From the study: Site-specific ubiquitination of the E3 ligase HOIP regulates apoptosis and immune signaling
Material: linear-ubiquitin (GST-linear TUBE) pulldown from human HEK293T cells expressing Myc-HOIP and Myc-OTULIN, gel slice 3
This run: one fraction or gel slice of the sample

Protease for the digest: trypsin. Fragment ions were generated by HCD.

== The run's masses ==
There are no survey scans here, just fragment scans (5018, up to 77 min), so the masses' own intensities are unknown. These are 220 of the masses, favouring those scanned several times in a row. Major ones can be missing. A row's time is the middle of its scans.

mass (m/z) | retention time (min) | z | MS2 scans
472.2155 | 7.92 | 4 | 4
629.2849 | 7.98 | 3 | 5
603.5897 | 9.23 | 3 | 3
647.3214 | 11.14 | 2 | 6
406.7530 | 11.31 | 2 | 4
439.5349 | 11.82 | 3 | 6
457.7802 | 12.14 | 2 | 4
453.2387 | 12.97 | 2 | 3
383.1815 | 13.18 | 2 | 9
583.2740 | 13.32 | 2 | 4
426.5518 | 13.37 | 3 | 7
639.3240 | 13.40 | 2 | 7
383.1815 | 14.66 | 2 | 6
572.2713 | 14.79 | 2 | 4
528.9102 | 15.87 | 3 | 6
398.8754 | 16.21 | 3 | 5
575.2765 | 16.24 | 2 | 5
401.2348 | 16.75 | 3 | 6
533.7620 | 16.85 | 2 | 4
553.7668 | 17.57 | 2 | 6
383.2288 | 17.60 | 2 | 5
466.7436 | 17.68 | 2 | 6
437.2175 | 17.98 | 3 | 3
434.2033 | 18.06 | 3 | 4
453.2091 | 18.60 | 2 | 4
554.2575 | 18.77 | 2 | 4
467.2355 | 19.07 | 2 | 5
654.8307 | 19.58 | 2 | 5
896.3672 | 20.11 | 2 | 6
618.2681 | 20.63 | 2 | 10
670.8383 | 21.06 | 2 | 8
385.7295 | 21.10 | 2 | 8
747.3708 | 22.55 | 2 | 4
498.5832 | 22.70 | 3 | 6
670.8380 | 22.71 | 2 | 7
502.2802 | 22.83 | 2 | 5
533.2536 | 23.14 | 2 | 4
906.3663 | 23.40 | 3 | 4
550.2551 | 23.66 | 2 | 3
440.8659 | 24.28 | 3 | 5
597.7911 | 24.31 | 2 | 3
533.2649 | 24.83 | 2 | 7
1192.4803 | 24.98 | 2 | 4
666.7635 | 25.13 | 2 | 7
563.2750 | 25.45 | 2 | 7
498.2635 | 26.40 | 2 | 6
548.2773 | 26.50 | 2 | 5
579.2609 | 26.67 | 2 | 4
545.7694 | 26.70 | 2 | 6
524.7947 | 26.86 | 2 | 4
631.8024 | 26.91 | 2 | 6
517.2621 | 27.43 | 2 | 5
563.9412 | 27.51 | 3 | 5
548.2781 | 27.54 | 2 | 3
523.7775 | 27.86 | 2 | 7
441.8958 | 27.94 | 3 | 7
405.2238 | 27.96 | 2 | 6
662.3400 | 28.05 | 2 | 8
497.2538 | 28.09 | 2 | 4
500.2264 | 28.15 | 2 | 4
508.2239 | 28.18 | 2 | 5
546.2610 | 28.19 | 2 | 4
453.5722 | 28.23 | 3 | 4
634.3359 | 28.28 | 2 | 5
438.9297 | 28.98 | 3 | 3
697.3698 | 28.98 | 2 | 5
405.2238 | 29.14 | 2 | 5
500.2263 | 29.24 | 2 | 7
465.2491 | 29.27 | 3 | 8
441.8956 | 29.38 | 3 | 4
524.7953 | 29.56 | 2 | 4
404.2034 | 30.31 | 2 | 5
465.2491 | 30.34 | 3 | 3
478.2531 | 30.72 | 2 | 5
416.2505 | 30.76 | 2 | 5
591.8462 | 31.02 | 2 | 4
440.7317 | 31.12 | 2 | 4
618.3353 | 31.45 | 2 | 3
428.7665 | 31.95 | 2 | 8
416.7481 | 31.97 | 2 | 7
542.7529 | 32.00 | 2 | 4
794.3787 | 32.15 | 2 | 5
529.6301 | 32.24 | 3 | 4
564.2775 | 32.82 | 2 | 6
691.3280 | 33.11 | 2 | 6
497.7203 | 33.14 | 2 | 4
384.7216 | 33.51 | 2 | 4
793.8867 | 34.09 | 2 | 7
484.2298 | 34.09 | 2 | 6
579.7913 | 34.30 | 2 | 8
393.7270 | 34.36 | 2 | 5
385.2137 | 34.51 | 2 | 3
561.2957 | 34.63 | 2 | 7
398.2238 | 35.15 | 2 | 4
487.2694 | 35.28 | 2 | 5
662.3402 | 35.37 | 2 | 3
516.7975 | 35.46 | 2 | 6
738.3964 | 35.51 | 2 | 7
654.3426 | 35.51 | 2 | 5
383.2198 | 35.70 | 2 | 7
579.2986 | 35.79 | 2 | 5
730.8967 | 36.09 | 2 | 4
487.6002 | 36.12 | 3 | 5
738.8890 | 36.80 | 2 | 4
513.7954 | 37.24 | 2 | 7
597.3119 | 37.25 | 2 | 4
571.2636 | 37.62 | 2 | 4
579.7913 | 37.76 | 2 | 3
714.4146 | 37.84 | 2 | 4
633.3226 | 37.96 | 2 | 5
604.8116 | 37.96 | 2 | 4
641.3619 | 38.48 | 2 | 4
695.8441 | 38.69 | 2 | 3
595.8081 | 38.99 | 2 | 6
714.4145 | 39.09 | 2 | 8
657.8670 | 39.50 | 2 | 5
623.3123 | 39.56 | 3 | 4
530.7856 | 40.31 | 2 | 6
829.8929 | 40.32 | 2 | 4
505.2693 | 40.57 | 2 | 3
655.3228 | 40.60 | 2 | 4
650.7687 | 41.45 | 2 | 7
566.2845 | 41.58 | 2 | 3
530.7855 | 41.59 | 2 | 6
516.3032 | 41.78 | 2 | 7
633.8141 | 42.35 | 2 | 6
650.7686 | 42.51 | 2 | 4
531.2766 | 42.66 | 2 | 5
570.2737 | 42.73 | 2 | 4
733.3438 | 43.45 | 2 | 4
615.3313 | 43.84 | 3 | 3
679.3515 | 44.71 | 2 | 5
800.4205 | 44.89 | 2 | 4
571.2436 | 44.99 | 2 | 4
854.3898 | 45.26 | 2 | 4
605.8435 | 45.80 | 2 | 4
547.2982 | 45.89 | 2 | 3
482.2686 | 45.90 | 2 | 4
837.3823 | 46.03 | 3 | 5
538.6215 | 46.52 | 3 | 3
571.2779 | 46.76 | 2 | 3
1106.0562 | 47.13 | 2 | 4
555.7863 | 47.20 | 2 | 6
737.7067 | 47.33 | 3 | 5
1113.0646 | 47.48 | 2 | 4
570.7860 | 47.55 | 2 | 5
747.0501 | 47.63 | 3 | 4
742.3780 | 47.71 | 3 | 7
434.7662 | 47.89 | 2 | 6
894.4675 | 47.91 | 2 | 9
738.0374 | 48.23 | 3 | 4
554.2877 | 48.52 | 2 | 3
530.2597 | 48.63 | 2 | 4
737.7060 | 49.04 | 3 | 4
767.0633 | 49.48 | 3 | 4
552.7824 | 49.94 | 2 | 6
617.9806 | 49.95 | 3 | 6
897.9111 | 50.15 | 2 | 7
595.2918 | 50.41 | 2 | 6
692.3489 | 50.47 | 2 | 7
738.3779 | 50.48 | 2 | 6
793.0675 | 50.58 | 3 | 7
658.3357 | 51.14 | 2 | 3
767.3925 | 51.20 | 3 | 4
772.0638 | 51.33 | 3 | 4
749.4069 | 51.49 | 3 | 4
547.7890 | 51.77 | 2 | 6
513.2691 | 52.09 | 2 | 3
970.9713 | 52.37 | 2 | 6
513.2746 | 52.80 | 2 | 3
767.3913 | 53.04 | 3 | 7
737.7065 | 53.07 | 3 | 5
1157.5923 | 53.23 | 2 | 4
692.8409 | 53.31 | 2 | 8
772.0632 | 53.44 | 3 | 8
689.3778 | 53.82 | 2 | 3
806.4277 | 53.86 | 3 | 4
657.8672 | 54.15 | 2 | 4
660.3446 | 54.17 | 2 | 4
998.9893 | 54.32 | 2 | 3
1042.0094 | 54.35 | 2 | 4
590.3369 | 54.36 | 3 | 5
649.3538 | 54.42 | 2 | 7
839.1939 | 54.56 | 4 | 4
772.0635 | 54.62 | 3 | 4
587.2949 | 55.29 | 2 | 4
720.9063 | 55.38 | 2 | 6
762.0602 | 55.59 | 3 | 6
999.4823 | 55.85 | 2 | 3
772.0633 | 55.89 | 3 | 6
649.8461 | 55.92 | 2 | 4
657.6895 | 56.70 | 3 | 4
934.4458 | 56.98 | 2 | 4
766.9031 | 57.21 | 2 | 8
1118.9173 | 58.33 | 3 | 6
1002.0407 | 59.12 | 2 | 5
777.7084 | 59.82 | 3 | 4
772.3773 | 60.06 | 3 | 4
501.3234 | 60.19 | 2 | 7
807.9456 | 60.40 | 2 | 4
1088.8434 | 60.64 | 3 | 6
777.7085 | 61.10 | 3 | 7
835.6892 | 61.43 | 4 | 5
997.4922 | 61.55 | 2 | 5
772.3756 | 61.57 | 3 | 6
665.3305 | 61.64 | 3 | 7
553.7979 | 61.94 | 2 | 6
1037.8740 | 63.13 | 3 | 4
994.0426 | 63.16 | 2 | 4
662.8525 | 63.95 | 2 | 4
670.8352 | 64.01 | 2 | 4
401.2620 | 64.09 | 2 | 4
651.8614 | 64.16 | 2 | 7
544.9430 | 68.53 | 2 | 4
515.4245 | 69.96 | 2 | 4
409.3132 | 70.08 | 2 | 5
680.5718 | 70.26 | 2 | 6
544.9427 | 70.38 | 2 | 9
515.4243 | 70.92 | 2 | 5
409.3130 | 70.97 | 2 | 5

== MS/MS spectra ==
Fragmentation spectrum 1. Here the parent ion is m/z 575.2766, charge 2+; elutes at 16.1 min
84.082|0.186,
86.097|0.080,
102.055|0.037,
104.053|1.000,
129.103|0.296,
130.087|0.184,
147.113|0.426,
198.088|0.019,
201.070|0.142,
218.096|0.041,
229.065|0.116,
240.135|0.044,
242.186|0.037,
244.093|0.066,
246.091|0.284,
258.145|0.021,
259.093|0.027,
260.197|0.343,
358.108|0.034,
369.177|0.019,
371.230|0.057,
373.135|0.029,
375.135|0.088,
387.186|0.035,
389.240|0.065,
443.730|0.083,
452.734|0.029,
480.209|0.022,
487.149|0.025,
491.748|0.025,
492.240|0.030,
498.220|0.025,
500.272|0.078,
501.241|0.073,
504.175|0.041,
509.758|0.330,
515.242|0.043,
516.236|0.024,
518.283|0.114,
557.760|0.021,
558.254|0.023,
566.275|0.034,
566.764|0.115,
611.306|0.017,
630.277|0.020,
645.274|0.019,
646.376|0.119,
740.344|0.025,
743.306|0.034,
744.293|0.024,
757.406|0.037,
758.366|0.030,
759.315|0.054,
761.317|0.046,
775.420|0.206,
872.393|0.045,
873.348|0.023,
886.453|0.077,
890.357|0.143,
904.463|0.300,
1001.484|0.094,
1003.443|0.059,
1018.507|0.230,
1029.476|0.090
Peak identities:
* 84.082 = Imm-K-NH3
* 86.097 = Imm-L/I
* 102.055 = Imm-E
* 104.053 = Imm-M
* 129.103 = y1-H2O
* 130.087 = y1-NH3
* 147.113 = y1
* 218.096 = a2
* 229.065 = b2-NH3
* 240.135 = int. EK-H2O
* 242.186 = y2-H2O
* 244.093 = int. NE
* 246.091 = b2
* 258.145 = int. EK
* 259.093 = int. EE
* 260.197 = y2
* 358.108 = b3-NH3
* 369.177 = int. EEK-H2O
* 371.230 = y3-H2O
* 373.135 = int. NEE
* 375.135 = b3
* 387.186 = int. EEK
* 389.240 = y3
* 443.730 = y7-H2O(2+)
* 452.734 = y7(2+)
* 487.149 = b4-NH3
* 500.272 = y4-H2O
* 501.241 = y8-NH3(2+)
* 504.175 = b4
* 509.758 = y8(2+)
* 518.283 = y4
* 566.275 = precursor-H2O(2+)
* 566.764 = precursor-NH3(2+)
* 646.376 = y5
* 743.306 = b6-H2O
* 744.293 = b6-NH3
* 757.406 = y6-H2O
* 761.317 = b6
* 775.420 = y6
* 886.453 = y7-H2O
* 890.357 = b7
* 904.463 = y7
* 1001.484 = y8-NH3
* 1003.443 = b8
* 1018.507 = y8
Suggested sequence: MNEEKEELK
Confidence: secure, 99%

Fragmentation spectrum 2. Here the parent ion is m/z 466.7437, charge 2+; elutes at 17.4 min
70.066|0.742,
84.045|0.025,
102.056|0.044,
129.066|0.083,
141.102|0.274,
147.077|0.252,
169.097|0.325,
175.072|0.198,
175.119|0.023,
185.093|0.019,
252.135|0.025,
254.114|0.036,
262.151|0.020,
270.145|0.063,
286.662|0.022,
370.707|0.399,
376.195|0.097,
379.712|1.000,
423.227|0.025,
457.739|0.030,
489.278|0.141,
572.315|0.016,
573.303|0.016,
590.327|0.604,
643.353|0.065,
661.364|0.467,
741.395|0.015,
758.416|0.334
Peak identities:
* 70.066 = Imm-P
* 141.102 = int. PA-CO
* 147.077 = a2
* 169.097 = int. PA
* 175.072 = b2
* 175.119 = y1
* 185.093 = int. SP
* 252.135 = int. PAT-H2O
* 254.114 = b3-H2O
* 270.145 = int. PAT
* 286.662 = y5-H2O(2+)
* 370.707 = y7-H2O(2+)
* 379.712 = y7(2+)
* 423.227 = y8(2+)
* 457.739 = precursor-H2O(2+)
* 489.278 = y4
* 572.315 = y5-H2O
* 573.303 = y5-NH3
* 590.327 = y5
* 643.353 = y6-H2O
* 661.364 = y6
* 741.395 = y7-NH3
* 758.416 = y7
Suggested sequence: SSPATADKR
Confidence: secure, 99%

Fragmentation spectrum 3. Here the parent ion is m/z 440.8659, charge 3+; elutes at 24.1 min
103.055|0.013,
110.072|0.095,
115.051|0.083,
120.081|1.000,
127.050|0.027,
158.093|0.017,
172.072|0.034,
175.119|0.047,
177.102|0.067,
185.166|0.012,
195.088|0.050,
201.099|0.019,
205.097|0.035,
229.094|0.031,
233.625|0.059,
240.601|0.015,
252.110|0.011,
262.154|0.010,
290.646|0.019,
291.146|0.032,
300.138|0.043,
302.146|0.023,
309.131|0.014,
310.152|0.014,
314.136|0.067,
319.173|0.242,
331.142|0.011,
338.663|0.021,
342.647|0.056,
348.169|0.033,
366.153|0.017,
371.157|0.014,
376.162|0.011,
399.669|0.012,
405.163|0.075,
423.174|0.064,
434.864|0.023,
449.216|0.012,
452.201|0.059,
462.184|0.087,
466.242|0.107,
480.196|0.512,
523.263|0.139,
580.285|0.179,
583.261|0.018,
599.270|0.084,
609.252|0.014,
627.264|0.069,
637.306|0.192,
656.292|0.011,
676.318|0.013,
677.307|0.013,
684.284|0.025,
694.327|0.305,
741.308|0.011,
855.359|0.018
Peak identities:
* 110.072 = Imm-H
* 115.051 = int. GG
* 120.081 = Imm-F
* 158.093 = y1-NH3
* 172.072 = int. GGG
* 175.119 = y1
* 177.102 = int. GF-CO
* 195.088 = b2
* 205.097 = int. GF
* 229.094 = int. GGGG
* 233.625 = y4(2+)
* 240.601 = b7(2+)
* 252.110 = b3
* 262.154 = y2
* 290.646 = y6(2+)
* 302.146 = y3-NH3
* 309.131 = b4
* 310.152 = y7-H2O(2+)
* 314.136 = b8(2+)
* 319.173 = y3
* 338.663 = y8-H2O(2+)
* 342.647 = b9(2+)
* 366.153 = b5
* 371.157 = b10(2+)
* 399.669 = b11(2+)
* 405.163 = b6-H2O
* 423.174 = b6
* 434.864 = precursor-H2O(3+)
* 449.216 = y4-NH3
* 452.201 = a7
* 462.184 = b7-H2O
* 466.242 = y4
* 480.196 = b7
* 523.263 = y5
* 580.285 = y6
* 583.261 = y15-H2O(2+)
* 599.270 = a8
* 609.252 = b8-H2O
* 627.264 = b8
* 637.306 = y7
* 656.292 = a9
* 676.318 = y8-H2O
* 677.307 = y8-NH3
* 684.284 = b9
* 694.327 = y8
* 741.308 = b10
* 855.359 = b12
Suggested sequence: HGGGGGGFGGGGFGSR
Confidence: secure, 99%

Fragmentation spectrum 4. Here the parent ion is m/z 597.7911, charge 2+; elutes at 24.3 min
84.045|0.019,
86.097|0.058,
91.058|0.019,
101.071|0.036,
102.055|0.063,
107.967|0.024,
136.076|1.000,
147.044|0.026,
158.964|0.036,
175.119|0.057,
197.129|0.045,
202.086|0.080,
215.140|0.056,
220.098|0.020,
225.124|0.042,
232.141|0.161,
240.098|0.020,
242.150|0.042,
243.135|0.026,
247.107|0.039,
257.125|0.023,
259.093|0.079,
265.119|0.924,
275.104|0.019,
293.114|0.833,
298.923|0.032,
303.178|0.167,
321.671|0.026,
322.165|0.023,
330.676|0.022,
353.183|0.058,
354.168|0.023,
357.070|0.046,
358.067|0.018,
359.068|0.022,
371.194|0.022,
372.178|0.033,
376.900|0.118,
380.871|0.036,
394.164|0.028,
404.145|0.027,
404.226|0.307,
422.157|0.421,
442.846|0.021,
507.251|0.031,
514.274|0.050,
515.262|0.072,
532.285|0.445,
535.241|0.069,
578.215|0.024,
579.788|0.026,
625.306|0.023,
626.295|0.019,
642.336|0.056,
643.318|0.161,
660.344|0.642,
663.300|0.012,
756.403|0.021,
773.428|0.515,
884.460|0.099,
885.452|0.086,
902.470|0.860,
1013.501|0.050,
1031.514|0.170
Peak identities:
* 84.045 = Imm-E-H2O
* 86.097 = Imm-L/I
* 101.071 = Imm-Q
* 102.055 = Imm-E
* 136.076 = Imm-Y
* 175.119 = y1
* 215.140 = int. EL-CO
* 225.124 = int. EL-H2O
* 232.141 = y2
* 242.150 = int. LQ
* 243.135 = int. EL
* 257.125 = int. QQ
* 259.093 = int. EE
* 265.119 = a2
* 275.104 = b2-H2O
* 293.114 = b2
* 303.178 = y3
* 321.671 = y6-H2O(2+)
* 322.165 = y6-NH3(2+)
* 330.676 = y6(2+)
* 353.183 = int. ELQ-H2O
* 354.168 = int. EEL-H2O
* 371.194 = int. ELQ
* 372.178 = int. EEL
* 394.164 = a3
* 404.145 = b3-H2O
* 404.226 = y4
* 422.157 = b3
* 507.251 = y9-H2O(2+)
* 514.274 = y5-H2O
* 515.262 = y5-NH3
* 532.285 = y5
* 535.241 = b4
* 642.336 = y6-H2O
* 643.318 = y6-NH3
* 660.344 = y6
* 663.300 = b5
* 756.403 = y7-NH3
* 773.428 = y7
* 884.460 = y8-H2O
* 885.452 = y8-NH3
* 902.470 = y8
* 1013.501 = y9-H2O
* 1031.514 = y9
Suggested sequence: YEELQQTAGR
Confidence: secure, 99%

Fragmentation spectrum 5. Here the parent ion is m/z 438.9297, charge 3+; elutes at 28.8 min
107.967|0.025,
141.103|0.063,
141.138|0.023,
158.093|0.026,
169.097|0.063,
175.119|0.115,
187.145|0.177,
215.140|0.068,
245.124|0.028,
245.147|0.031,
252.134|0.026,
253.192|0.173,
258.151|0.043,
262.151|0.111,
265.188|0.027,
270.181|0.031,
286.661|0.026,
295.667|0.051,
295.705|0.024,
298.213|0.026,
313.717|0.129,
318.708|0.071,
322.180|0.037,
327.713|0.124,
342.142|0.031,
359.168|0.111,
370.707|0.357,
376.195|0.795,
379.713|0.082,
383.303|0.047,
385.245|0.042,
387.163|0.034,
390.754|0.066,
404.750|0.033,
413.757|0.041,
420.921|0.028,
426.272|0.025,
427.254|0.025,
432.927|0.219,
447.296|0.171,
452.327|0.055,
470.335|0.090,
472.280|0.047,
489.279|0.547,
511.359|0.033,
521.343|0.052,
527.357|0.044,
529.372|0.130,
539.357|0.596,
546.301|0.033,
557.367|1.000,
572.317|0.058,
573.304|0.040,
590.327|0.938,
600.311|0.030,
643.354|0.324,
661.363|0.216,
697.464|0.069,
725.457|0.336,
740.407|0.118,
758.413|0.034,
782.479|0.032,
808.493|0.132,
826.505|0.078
Peak identities:
* 158.093 = y1-NH3
* 175.119 = y1
* 245.147 = y4(2+)
* 404.750 = b7-H2O(2+)
* 413.757 = b7(2+)
* 432.927 = precursor-H2O(3+)
* 489.279 = y4
* 600.311 = y5-H2O
* 697.464 = b6
* 808.493 = b7-H2O
* 826.505 = b7
Suggested sequence: KLDIKVETVNR
Confidence: outside chance, 35%
Alternatives: other [favoured, 65%]

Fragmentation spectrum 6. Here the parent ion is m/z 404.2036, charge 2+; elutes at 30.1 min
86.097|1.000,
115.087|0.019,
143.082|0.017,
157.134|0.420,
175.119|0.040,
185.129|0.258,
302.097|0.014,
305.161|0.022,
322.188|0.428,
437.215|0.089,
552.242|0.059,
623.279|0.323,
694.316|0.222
Peak identities:
* 86.097 = Imm-L/I
* 115.087 = int. AA-CO
* 143.082 = int. AA
* 157.134 = a2
* 175.119 = y1
* 185.129 = b2
* 302.097 = int. ADD
* 305.161 = y2-NH3
* 322.188 = y2
* 437.215 = y3
* 552.242 = y4
* 623.279 = y5
* 694.316 = y6
Suggested sequence: LAADDFR
Confidence: secure, 99%

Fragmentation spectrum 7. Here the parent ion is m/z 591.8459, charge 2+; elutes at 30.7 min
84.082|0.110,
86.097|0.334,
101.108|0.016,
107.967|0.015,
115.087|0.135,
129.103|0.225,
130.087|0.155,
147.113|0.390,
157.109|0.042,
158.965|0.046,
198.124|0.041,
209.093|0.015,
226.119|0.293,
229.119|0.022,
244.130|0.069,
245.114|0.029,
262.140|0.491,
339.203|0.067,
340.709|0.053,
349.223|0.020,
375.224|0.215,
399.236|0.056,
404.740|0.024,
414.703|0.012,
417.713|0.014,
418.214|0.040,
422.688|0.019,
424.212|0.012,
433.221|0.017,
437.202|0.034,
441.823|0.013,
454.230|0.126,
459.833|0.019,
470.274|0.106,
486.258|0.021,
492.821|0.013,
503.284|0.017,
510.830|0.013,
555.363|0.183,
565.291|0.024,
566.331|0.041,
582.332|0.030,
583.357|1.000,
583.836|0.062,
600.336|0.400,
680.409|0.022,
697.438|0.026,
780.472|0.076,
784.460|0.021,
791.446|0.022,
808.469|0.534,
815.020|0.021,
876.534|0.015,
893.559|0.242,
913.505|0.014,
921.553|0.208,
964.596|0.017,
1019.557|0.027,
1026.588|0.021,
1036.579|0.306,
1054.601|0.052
Peak identities:
* 84.082 = Imm-K-NH3
* 86.097 = Imm-L/I
* 101.108 = Imm-K
* 129.103 = y1-H2O
* 130.087 = y1-NH3
* 147.113 = y1
* 198.124 = int. PQ-CO
* 226.119 = int. PQ
* 229.119 = int. ID
* 244.130 = y2-H2O
* 245.114 = y2-NH3
* 262.140 = y2
* 339.203 = int. IPQ
* 340.709 = b6(2+)
* 375.224 = y3
* 399.236 = b3
* 404.740 = b7(2+)
* 454.230 = int. PQID
* 470.274 = b4
* 486.258 = y4-NH3
* 503.284 = y4
* 555.363 = a5
* 566.331 = b5-NH3
* 583.357 = b5
* 600.336 = y5
* 680.409 = b6
* 780.472 = a7
* 784.460 = y7
* 791.446 = b7-NH3
* 808.469 = b7
* 893.559 = a8
* 913.505 = y8
* 921.553 = b8
* 1019.557 = b9-NH3
* 1026.588 = y9
* 1036.579 = b9
Suggested sequence: RIEAIPQIDK
Confidence: secure, 99%

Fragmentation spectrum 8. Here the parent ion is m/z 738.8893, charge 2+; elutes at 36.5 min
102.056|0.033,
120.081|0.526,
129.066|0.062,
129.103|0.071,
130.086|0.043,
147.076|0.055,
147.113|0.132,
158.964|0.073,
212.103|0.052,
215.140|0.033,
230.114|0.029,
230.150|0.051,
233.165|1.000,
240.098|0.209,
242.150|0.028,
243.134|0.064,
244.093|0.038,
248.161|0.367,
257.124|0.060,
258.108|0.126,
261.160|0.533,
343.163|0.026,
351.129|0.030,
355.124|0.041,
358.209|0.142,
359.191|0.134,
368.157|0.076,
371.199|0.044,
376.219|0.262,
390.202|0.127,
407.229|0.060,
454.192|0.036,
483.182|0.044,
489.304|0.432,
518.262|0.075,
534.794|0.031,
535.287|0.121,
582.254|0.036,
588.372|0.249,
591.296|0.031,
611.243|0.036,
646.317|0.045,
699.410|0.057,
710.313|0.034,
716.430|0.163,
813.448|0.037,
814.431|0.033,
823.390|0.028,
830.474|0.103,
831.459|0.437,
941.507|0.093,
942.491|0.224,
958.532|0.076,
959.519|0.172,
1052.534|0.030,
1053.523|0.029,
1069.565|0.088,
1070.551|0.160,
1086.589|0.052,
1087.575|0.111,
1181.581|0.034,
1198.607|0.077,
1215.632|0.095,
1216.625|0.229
Peak identities:
* 102.056 = Imm-E
* 120.081 = Imm-F
* 129.103 = y1-H2O
* 130.086 = y1-NH3
* 147.113 = y1
* 215.140 = int. LE-CO
* 230.114 = int. EQ-CO
* 230.150 = y2-H2O
* 233.165 = a2
* 240.098 = int. EQ-H2O
* 243.134 = int. LE
* 248.161 = y2
* 257.124 = int. QQ
* 258.108 = int. EQ
* 261.160 = b2
* 359.191 = y3-H2O
* 390.202 = b3
* 407.229 = y7-H2O(2+)
* 518.262 = b4
* 535.287 = y9-H2O(2+)
* 646.317 = b5
* 699.410 = y6-H2O
* 813.448 = y7-H2O
* 814.431 = y7-NH3
* 831.459 = y7
* 941.507 = y8-H2O
* 942.491 = y8-NH3
* 959.519 = y8
* 1069.565 = y9-H2O
* 1070.551 = y9-NH3
* 1087.575 = y9
* 1198.607 = y10-H2O
* 1216.625 = y10
Suggested sequence: FLEQQNQVLETK
Confidence: secure, 99%

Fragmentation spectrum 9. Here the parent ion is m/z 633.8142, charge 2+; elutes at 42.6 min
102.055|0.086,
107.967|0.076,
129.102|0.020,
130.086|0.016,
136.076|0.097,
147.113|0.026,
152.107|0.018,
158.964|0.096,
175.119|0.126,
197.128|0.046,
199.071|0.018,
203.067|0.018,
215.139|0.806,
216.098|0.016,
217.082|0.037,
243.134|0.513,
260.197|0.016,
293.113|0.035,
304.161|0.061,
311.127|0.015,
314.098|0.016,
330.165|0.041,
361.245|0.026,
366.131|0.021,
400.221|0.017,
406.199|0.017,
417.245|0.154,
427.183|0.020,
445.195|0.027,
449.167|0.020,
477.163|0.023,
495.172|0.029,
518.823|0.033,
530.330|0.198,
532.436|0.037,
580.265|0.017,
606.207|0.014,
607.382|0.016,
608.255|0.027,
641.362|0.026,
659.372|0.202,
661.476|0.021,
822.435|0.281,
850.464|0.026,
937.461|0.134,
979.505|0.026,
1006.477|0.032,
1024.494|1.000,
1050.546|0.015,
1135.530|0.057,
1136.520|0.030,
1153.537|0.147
Peak identities:
* 102.055 = Imm-E
* 136.076 = Imm-Y
* 175.119 = y1
* 199.071 = int. ES-H2O
* 203.067 = int. SD
* 215.139 = a2
* 217.082 = int. ES
* 243.134 = b2
* 293.113 = int. YE
* 304.161 = y2
* 330.165 = b3
* 366.131 = int. SDY
* 400.221 = y3-NH3
* 406.199 = int. YEI
* 417.245 = y3
* 427.183 = b4-H2O
* 445.195 = b4
* 495.172 = int. ESDY
* 530.330 = y4
* 580.265 = a5
* 608.255 = b5
* 641.362 = y5-H2O
* 659.372 = y5
* 822.435 = y6
* 937.461 = y7
* 1006.477 = y8-H2O
* 1024.494 = y8
* 1135.530 = y9-H2O
* 1136.520 = y9-NH3
* 1153.537 = y9
Suggested sequence: LESDYEILER
Confidence: secure, 99%

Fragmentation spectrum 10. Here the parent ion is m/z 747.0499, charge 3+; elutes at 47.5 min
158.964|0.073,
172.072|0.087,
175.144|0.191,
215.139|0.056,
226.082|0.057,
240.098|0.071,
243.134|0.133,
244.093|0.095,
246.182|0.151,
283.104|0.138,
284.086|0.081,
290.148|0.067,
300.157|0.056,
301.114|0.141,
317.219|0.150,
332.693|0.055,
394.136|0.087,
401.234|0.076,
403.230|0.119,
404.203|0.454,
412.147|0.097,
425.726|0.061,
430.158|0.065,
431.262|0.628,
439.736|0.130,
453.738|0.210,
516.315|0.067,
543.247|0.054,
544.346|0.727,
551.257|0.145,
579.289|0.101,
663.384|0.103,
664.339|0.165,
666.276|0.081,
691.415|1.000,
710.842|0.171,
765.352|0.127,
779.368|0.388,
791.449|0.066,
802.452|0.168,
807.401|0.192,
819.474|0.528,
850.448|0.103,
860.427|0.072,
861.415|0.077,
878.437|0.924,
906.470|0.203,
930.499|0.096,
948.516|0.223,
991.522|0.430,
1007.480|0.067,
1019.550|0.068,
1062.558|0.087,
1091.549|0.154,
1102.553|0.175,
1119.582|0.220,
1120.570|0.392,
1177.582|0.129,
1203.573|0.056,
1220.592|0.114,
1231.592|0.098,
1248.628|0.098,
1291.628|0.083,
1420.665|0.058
Peak identities:
* 300.157 = b3
* 403.230 = y4
* 404.203 = b7(2+)
* 453.738 = b8(2+)
* 516.315 = y5
* 551.257 = b5
* 663.384 = y6
* 664.339 = b6
* 791.449 = y7
* 807.401 = b7
* 906.470 = b8
* 1019.550 = b9
* 1091.549 = y10
* 1203.573 = y11-NH3
* 1220.592 = y11
Suggested sequence: LGEHNIE[Methyl]VLEGNEQFINAAK
Confidence: probable, 90%

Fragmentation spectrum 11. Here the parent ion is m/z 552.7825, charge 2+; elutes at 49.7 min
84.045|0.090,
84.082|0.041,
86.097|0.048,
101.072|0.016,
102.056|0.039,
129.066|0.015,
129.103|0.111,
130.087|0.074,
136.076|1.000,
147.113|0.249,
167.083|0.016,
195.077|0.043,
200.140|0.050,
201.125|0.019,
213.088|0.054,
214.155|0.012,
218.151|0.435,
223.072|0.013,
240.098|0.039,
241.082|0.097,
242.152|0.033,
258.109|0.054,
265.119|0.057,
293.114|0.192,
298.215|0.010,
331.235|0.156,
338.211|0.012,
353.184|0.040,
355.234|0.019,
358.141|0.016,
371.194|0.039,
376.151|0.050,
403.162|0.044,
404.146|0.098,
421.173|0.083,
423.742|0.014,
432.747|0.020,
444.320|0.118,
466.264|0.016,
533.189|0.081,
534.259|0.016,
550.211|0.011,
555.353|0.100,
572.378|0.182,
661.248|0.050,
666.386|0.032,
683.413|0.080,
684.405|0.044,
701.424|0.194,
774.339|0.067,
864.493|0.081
Peak identities:
* 84.045 = a1
* 84.082 = Imm-K-NH3
* 86.097 = Imm-L/I
* 101.072 = Imm-Q
* 102.056 = Imm-E
* 129.103 = y1-H2O
* 130.087 = y1-NH3
* 136.076 = Imm-Y
* 147.113 = y1
* 200.140 = y2-H2O
* 201.125 = y2-NH3
* 213.088 = a2
* 214.155 = int. QL-CO
* 218.151 = y2
* 223.072 = b2-H2O
* 240.098 = int. EQ-H2O
* 241.082 = b2
* 242.152 = int. QL
* 258.109 = int. EQ
* 265.119 = int. EY-CO
* 293.114 = int. EY
* 298.215 = int. LIA
* 331.235 = y3
* 353.184 = int. EQL-H2O
* 355.234 = int. QLI
* 371.194 = int. EQL
* 376.151 = a3
* 403.162 = int. YEQ-H2O
* 404.146 = b3
* 421.173 = int. YEQ
* 423.742 = y7-H2O(2+)
* 432.747 = y7(2+)
* 444.320 = y4
* 533.189 = b4
* 534.259 = int. YEQL
* 555.353 = y5-NH3
* 572.378 = y5
* 661.248 = b5
* 683.413 = y6-H2O
* 701.424 = y6
* 774.339 = b6
* 864.493 = y7
Suggested sequence: [Gln->pyro-Glu]-QEYEQLIAK
Confidence: secure, 99%

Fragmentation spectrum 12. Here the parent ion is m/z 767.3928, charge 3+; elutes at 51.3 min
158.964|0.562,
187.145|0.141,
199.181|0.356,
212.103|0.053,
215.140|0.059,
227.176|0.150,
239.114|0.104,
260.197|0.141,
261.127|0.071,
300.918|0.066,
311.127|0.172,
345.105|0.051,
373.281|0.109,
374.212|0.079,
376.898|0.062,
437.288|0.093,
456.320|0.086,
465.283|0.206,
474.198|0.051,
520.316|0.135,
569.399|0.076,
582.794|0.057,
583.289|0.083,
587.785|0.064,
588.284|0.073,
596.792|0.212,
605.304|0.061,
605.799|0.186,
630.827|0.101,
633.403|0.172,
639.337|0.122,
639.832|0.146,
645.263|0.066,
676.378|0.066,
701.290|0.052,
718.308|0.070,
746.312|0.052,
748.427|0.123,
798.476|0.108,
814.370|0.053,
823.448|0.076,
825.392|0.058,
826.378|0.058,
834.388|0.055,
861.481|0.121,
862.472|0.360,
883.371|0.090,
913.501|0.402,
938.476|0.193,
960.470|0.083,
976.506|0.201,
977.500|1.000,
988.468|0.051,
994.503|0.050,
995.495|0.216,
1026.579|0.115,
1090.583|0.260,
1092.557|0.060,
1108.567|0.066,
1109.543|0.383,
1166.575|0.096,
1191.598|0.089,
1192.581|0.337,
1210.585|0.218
Peak identities:
* 187.145 = y3(2+)
* 199.181 = a2
* 212.103 = int. PN
* 215.140 = int. IT
* 227.176 = b2
* 239.114 = int. TH
* 260.197 = y2
* 261.127 = int. IM[Oxidation]
* 345.105 = int. DND
* 373.281 = y3
* 374.212 = int. IM[Oxidation]L
* 437.288 = a4
* 456.320 = y4-CH4SO
* 465.283 = b4
* 474.198 = int. PNFN[Deamidated]
* 520.316 = y4
* 596.792 = b11-H2O(2+)
* 605.799 = b11(2+)
* 633.403 = y5
* 645.263 = int. PNFN[Deamidated]GN
* 676.378 = b6
* 748.427 = y6
* 798.476 = y7-CH4SO
* 823.448 = b7
* 834.388 = b15(2+)
* 862.472 = y7
* 913.501 = y8-CH4SO
* 938.476 = b8
* 960.470 = y8-NH3
* 977.500 = y8
* 995.495 = b9
* 1026.579 = y9-CH4SO
* 1090.583 = y9
* 1109.543 = b10
* 1192.581 = b11-H2O
* 1210.585 = b11
Suggested sequence: IITHPNFN[Deamidated]GNTLDNDIM[Oxidation]LIK
Confidence: secure, 99%

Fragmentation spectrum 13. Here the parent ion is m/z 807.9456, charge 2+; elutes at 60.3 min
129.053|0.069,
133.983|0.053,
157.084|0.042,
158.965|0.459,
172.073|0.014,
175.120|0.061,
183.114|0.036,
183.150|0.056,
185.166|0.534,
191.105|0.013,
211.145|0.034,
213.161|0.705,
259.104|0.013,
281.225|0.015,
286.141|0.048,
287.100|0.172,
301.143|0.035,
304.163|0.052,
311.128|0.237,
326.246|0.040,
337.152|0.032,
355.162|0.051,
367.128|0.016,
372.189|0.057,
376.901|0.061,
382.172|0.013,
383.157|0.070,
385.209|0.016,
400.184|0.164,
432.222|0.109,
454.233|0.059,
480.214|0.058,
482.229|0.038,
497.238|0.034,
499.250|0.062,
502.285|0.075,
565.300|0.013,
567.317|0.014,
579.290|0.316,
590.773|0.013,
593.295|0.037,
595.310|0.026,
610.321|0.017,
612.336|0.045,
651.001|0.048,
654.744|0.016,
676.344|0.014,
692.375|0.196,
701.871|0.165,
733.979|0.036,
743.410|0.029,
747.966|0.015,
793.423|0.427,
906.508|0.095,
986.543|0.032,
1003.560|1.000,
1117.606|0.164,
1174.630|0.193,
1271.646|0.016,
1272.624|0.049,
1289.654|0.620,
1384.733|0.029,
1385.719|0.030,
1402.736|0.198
Peak identities:
* 172.073 = int. GN
* 175.120 = y1
* 183.150 = int. PI-CO
* 185.166 = a2
* 211.145 = int. PI
* 213.161 = b2
* 286.141 = int. IN[Deamidated]G
* 287.100 = int. N[Deamidated]GN
* 304.163 = y2
* 326.246 = b3
* 385.209 = int. VIN[Deamidated]G
* 400.184 = int. IN[Deamidated]GN
* 432.222 = y3
* 502.285 = y8(2+)
* 579.290 = y4
* 595.310 = b6-NH3
* 612.336 = b6
* 692.375 = y5
* 701.871 = y12(2+)
* 793.423 = y6
* 906.508 = y7
* 986.543 = y8-NH3
* 1003.560 = y8
* 1117.606 = y9
* 1174.630 = y10
* 1271.646 = y11-H2O
* 1272.624 = y11-NH3
* 1289.654 = y11
* 1384.733 = y12-H2O
* 1385.719 = y12-NH3
* 1402.736 = y12
Suggested sequence: LVIN[Deamidated]GNPITIFQER
Confidence: secure, 99%

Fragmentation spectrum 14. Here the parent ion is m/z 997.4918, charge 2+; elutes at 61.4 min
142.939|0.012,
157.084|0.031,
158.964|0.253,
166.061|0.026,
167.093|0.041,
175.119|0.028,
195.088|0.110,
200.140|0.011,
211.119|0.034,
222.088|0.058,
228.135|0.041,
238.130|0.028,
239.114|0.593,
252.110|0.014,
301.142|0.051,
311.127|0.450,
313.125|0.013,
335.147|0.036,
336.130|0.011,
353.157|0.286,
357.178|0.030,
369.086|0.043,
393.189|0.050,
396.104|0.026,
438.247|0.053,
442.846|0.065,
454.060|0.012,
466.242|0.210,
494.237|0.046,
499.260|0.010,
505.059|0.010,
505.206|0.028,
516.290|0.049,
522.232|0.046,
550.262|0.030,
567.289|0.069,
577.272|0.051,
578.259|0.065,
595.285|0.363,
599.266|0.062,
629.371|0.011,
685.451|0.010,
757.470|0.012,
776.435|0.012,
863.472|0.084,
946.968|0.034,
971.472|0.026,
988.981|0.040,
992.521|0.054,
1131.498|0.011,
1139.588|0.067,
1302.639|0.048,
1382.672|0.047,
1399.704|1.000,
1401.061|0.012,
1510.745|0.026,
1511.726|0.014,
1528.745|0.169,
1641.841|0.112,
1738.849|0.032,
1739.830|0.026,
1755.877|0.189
Peak identities:
* 175.119 = y1
* 200.140 = int. NL-CO
* 211.119 = a2
* 228.135 = int. NL
* 239.114 = b2
* 252.110 = int. HN
* 335.147 = b3-H2O
* 336.130 = b3-NH3
* 353.157 = b3
* 357.178 = int. NLE
* 438.247 = a4
* 466.242 = b4
* 494.237 = int. HNLE
* 499.260 = y4-NH3
* 516.290 = y4
* 567.289 = a5
* 577.272 = b5-H2O
* 578.259 = b5-NH3
* 595.285 = b5
* 629.371 = y5
* 776.435 = y6
* 863.472 = y7
* 946.968 = y15(2+)
* 988.981 = precursor-NH3(2+)
* 992.521 = y8
* 1139.588 = y9
* 1302.639 = y10
* 1382.672 = y11-NH3
* 1399.704 = y11
* 1510.745 = y12-H2O
* 1511.726 = y12-NH3
* 1528.745 = y12
* 1641.841 = y13
* 1738.849 = y14-NH3
* 1755.877 = y14
Suggested sequence: THNLEPYFESFINNLR
Confidence: secure, 99%

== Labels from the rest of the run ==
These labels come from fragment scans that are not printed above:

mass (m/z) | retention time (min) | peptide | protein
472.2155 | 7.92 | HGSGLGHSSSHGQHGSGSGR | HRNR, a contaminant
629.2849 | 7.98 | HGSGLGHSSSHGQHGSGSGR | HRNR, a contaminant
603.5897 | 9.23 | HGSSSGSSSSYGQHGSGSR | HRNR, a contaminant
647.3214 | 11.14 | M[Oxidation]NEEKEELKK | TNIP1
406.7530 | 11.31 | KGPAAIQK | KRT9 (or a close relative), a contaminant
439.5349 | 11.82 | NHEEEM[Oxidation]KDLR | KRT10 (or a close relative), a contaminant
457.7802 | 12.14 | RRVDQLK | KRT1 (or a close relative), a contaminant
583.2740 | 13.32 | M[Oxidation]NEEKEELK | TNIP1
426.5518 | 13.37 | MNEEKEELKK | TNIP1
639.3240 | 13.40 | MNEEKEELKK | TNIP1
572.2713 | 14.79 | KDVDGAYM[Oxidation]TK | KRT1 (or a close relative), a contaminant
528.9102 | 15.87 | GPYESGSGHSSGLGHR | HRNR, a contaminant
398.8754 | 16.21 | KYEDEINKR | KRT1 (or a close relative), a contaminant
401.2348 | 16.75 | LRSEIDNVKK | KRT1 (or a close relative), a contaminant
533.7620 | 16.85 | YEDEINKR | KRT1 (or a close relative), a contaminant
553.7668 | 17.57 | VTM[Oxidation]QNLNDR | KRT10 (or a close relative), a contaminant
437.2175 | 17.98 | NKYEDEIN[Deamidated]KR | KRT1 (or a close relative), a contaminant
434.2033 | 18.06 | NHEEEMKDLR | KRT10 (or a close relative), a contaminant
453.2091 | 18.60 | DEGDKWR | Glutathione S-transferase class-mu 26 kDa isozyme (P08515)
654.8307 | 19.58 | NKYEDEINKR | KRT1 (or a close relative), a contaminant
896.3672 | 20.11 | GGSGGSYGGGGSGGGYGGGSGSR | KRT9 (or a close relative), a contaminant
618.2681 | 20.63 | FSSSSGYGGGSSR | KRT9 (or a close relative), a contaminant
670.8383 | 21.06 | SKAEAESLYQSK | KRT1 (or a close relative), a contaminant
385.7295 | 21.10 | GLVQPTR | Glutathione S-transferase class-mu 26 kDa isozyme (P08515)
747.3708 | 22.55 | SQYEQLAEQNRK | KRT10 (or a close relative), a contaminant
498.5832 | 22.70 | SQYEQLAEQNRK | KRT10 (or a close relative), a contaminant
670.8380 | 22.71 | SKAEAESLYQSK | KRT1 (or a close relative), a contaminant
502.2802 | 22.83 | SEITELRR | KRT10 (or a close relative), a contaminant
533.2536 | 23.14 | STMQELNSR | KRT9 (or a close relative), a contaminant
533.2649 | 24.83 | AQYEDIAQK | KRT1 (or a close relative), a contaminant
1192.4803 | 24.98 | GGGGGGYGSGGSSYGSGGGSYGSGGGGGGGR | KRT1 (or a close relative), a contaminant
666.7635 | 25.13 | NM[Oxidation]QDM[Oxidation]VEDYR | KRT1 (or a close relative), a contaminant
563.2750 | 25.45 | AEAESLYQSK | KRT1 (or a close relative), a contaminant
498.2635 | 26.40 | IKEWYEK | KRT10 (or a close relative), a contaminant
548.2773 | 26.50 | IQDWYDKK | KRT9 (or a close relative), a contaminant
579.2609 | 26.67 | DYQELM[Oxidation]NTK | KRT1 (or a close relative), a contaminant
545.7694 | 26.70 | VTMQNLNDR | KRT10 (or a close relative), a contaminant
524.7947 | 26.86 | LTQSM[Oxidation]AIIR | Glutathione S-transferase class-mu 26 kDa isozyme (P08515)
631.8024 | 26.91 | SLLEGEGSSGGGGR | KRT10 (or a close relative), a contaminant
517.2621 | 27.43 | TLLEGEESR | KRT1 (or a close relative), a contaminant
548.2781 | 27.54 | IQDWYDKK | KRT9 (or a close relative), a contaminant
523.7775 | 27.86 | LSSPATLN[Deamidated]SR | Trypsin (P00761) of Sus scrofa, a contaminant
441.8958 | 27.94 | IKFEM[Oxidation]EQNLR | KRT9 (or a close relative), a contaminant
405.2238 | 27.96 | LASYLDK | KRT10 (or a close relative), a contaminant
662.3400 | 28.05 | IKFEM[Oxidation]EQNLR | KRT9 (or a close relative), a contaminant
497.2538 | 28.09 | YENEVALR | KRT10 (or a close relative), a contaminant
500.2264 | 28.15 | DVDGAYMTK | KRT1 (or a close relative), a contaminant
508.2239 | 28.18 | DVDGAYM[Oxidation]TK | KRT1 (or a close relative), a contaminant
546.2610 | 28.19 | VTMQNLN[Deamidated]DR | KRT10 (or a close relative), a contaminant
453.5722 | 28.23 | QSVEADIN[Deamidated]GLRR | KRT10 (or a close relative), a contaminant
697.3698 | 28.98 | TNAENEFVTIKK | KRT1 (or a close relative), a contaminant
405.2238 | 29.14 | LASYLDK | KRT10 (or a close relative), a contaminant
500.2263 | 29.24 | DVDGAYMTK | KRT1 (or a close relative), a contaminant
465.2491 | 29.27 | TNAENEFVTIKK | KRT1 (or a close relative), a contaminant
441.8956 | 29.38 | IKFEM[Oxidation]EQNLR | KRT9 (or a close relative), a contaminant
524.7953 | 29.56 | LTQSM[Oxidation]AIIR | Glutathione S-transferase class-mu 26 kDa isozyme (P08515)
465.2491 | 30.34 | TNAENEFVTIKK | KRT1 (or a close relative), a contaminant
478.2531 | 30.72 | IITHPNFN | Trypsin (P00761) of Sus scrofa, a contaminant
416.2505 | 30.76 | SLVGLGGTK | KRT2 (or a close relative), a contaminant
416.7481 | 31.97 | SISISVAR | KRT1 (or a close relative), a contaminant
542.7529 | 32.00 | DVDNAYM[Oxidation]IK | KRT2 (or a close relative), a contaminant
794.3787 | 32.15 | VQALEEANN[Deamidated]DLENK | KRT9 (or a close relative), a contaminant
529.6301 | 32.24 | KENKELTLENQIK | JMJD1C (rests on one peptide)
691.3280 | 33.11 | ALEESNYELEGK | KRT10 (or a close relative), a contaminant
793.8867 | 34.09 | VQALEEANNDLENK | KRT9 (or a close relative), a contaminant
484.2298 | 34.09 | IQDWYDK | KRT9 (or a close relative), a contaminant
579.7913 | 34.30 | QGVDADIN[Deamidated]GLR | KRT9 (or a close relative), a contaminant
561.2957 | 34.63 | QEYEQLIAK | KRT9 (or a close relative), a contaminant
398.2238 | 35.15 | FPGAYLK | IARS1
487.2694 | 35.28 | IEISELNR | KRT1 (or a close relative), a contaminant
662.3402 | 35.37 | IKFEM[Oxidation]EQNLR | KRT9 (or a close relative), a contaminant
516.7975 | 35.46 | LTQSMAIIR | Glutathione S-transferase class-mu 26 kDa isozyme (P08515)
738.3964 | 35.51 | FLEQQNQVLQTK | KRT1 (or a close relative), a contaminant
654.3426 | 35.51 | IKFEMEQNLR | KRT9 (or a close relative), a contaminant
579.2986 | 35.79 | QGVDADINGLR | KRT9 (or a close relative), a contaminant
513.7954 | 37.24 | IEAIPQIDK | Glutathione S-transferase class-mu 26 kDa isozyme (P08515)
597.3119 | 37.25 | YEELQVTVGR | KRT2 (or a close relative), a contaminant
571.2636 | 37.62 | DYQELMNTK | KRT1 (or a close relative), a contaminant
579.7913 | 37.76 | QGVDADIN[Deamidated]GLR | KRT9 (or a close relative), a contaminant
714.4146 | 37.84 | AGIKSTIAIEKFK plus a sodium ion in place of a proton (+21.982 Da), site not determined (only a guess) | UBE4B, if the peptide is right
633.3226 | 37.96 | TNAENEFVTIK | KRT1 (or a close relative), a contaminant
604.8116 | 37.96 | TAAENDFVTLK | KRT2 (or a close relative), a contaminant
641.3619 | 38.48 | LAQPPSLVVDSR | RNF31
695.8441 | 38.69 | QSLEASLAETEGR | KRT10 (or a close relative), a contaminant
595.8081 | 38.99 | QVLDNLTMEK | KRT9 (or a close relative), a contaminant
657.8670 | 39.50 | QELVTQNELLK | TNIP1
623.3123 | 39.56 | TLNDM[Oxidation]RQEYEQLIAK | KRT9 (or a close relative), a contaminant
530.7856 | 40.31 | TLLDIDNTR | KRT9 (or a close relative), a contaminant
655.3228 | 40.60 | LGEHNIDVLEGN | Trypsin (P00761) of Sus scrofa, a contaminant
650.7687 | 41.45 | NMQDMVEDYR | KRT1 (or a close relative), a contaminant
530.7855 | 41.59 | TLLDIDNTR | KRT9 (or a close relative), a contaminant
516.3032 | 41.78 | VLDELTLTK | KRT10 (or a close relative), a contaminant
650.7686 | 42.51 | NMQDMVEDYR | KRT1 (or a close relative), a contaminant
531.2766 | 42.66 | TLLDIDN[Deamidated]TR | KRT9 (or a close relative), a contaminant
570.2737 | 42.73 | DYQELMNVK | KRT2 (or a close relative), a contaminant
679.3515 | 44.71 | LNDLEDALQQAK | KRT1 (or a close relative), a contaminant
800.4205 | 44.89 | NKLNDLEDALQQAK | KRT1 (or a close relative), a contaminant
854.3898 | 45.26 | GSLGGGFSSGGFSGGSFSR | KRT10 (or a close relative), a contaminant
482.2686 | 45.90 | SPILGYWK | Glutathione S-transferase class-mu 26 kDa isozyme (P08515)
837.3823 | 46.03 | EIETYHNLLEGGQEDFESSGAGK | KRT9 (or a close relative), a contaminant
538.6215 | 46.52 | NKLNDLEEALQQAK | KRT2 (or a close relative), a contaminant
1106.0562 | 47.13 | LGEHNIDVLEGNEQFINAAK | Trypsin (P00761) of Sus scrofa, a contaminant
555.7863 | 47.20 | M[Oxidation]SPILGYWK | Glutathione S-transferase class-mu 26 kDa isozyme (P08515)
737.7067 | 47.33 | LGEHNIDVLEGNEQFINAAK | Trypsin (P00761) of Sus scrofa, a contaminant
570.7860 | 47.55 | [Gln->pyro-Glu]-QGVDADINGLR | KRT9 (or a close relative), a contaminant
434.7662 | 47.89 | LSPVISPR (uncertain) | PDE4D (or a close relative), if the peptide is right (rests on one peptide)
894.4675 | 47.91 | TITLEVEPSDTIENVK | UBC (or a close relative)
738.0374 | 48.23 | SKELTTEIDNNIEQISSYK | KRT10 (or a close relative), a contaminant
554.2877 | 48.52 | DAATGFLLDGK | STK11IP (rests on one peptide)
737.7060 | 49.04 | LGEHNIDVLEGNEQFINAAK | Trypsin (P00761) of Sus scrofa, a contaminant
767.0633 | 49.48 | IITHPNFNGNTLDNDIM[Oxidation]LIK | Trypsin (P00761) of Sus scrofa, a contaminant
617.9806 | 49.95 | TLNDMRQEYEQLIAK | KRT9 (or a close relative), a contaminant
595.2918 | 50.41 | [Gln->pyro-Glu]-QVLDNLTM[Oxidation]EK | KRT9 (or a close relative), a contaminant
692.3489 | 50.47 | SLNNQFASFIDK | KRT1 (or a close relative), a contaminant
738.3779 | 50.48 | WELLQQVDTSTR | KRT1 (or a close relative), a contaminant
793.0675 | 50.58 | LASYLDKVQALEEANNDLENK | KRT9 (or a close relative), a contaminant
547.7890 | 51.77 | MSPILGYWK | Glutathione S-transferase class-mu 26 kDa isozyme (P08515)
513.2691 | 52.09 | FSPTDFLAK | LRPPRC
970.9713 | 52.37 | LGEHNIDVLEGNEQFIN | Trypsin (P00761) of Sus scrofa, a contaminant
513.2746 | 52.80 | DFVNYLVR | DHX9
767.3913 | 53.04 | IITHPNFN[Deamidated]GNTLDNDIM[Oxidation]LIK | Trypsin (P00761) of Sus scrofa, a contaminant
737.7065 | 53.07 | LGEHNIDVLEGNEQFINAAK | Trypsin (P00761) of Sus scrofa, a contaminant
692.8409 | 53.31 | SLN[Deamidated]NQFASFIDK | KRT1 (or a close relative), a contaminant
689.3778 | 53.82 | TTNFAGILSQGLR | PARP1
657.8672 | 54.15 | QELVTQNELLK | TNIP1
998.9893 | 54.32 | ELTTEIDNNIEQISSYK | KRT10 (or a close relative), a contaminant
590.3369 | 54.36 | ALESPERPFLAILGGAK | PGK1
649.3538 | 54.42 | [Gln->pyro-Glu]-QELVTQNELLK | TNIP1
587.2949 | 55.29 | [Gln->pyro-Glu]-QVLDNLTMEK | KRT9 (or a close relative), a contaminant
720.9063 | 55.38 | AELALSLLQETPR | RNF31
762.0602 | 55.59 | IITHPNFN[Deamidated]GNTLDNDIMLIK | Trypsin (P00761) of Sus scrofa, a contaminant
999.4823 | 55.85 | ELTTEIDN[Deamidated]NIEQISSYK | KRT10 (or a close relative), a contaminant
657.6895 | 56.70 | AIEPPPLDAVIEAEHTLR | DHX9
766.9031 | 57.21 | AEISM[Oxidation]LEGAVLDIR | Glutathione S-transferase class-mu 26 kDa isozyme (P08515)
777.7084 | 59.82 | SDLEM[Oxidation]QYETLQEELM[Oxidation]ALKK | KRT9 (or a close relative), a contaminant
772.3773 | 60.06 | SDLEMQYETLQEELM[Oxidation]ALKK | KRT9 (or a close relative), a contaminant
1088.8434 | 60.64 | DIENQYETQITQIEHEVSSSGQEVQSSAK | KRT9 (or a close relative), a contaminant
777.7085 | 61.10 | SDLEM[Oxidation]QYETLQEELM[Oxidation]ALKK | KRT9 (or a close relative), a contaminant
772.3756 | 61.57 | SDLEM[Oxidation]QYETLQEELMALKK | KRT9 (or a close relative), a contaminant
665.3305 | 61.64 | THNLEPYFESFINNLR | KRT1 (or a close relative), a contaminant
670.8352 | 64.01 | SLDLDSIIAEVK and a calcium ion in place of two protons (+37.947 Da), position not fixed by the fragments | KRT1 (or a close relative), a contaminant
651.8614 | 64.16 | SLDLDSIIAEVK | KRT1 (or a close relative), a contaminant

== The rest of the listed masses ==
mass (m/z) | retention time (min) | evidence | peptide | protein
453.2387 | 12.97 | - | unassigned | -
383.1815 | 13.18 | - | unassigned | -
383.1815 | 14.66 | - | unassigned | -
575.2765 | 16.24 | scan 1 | MNEEKEELK | TNIP1
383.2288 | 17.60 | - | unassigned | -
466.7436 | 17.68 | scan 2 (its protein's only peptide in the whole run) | SSPATADKR | SHROOM3 (rests on one peptide)
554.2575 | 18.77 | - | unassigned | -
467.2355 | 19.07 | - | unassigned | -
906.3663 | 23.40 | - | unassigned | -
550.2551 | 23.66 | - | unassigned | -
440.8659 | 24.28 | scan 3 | HGGGGGGFGGGGFGSR | KRT2 (or a close relative), a contaminant
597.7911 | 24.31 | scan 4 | YEELQQTAGR | KRT5 (or a close relative), a contaminant
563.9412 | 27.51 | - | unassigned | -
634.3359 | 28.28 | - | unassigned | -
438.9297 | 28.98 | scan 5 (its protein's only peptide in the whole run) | KLDIKVETVNR (only a guess) | KIRREL1, if the peptide is right (rests on one peptide)
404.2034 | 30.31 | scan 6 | LAADDFR | KRT10 (or a close relative), a contaminant
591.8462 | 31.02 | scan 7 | RIEAIPQIDK | Glutathione S-transferase class-mu 26 kDa isozyme (P08515)
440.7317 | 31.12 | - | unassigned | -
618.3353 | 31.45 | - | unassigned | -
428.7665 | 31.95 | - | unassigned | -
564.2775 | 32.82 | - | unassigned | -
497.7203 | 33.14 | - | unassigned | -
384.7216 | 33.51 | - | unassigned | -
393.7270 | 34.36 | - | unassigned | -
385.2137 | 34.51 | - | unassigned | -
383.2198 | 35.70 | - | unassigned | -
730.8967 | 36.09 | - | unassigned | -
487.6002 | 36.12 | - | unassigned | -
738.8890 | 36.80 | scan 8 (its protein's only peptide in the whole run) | FLEQQNQVLETK | KRT73 (or a close relative), a contaminant (rests on one peptide)
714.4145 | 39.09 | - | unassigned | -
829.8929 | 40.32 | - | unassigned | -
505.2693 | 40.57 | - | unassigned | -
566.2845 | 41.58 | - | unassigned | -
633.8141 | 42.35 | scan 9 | LESDYEILER | IARS1
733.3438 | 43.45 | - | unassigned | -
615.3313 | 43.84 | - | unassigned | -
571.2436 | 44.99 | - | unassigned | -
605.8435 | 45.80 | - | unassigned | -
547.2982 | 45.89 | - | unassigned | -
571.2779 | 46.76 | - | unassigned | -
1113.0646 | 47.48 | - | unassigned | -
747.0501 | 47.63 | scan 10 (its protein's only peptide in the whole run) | LGEHNIE[Methyl]VLEGNEQFINAAK | PRSS1 (or a close relative) (rests on one peptide)
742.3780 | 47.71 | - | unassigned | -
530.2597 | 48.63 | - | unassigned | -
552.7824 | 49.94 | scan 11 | [Gln->pyro-Glu]-QEYEQLIAK | KRT9 (or a close relative), a contaminant
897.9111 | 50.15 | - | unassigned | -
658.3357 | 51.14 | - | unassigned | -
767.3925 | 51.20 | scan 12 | IITHPNFN[Deamidated]GNTLDNDIM[Oxidation]LIK | Trypsin (P00761) of Sus scrofa, a contaminant
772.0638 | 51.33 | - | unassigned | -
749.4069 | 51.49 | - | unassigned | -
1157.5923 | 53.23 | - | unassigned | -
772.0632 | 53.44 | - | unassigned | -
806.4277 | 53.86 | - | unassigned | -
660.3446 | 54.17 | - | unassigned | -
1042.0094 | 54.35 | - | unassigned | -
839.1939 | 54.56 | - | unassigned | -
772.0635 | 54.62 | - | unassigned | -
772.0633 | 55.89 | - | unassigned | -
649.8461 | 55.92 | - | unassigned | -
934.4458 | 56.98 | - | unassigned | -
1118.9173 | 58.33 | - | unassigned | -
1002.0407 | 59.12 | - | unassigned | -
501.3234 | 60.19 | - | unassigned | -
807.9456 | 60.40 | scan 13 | LVIN[Deamidated]GNPITIFQER | GAPDH
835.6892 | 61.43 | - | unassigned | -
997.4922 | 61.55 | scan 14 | THNLEPYFESFINNLR | KRT1 (or a close relative), a contaminant
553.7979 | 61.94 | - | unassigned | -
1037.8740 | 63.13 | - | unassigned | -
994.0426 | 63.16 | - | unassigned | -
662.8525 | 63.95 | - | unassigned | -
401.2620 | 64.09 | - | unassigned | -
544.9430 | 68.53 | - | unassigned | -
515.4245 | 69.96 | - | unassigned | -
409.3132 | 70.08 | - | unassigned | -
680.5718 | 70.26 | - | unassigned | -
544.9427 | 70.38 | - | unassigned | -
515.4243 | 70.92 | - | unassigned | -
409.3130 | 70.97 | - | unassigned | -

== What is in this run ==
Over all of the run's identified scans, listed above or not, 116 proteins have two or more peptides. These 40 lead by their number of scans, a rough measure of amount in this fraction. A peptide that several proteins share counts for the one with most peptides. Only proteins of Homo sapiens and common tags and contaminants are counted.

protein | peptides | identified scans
Keratin, type II cytoskeletal 1 (KRT1, P04264), a common contaminant | 65 | 439
Keratin, type I cytoskeletal 9 (KRT9, P35527), a common contaminant | 49 | 391
Keratin, type I cytoskeletal 10 (KRT10, P13645), a common contaminant | 40 | 222
Trypsin (P00761, Sus scrofa), a common contaminant | 21 | 171
Glutathione S-transferase class-mu 26 kDa isozyme (P08515, Schistosoma japonicum) | 22 | 138
Keratin, type II cytoskeletal 2 epidermal (KRT2, P35908), a common contaminant | 41 | 119
TNFAIP3-interacting protein 1 (TNIP1, Q15025) | 7 | 110
Hornerin (HRNR, Q86YZ3), a common contaminant | 27 | 83
Polyubiquitin-C (UBC, P0CG48) (or a close relative) | 8 | 83
Isoleucine--tRNA ligase, cytoplasmic (IARS1, P41252) | 35 | 68
ATP-dependent RNA helicase A (DHX9, Q08211) | 39 | 67
E3 ubiquitin-protein ligase RNF31 (RNF31, Q96EP0) | 33 | 63
Keratin, type II cytoskeletal 5 (KRT5, P13647), a common contaminant | 28 | 62
Desmoplakin (DSP, P15924) | 40 | 49
Coatomer subunit alpha (COPA, P53621) | 29 | 47
Leucine-rich PPR motif-containing protein, mitochondrial (LRPPRC, P42704) | 33 | 45
Bifunctional glutamate/proline--tRNA ligase (EPRS1, P07814) | 32 | 42
Structural maintenance of chromosomes protein 1A (SMC1A, Q14683) | 34 | 40
Poly [ADP-ribose] polymerase 1 (PARP1, P09874) | 27 | 38
Clathrin heavy chain 1 (CLTC, Q00610) | 27 | 35
Eukaryotic translation initiation factor 3 subunit A (EIF3A, Q14152) | 29 | 34
Valine--tRNA ligase (VARS1, P26640) | 25 | 31
Unconventional myosin-VI (MYO6, Q9UM54) | 25 | 29
Junction plakoglobin (JUP, P14923) | 19 | 29
Structural maintenance of chromosomes protein 3 (SMC3, Q9UQE7) | 25 | 28
Phosphoribosylformylglycinamidine synthase (PFAS, O15067) | 17 | 24
Keratin, type I cytoskeletal 14 (KRT14, P02533), a common contaminant | 11 | 23
Glycogen debranching enzyme (AGL, P35573) | 15 | 16
Nuclear pore complex protein Nup155 (NUP155, O75694) | 14 | 15
FACT complex subunit SPT16 (SUPT16H, Q9Y5B9) | 14 | 15
Dynactin subunit 1 (DCTN1, Q14203) | 14 | 14
Keratin, type II cytoskeletal 78 (KRT78, Q8N1N4), a common contaminant | 13 | 14
Clustered mitochondria protein homolog (CLUH, O75153) | 13 | 14
Keratin, type I cytoskeletal 16 (KRT16, P08779), a common contaminant | 10 | 14
Filaggrin-2 (FLG2, Q5D862), a common contaminant | 9 | 14
Desmoglein-1 (DSG1, Q02413), a common contaminant | 8 | 14
Kinectin (KTN1, Q86UP2) | 12 | 12
Insulin receptor substrate 4 (IRS4, O14654) | 9 | 11
Rab3 GTPase-activating protein non-catalytic subunit (RAB3GAP2, Q9H2M9) | 9 | 11
Albumin (ALB, P02769, Bos taurus), a common contaminant | 8 | 11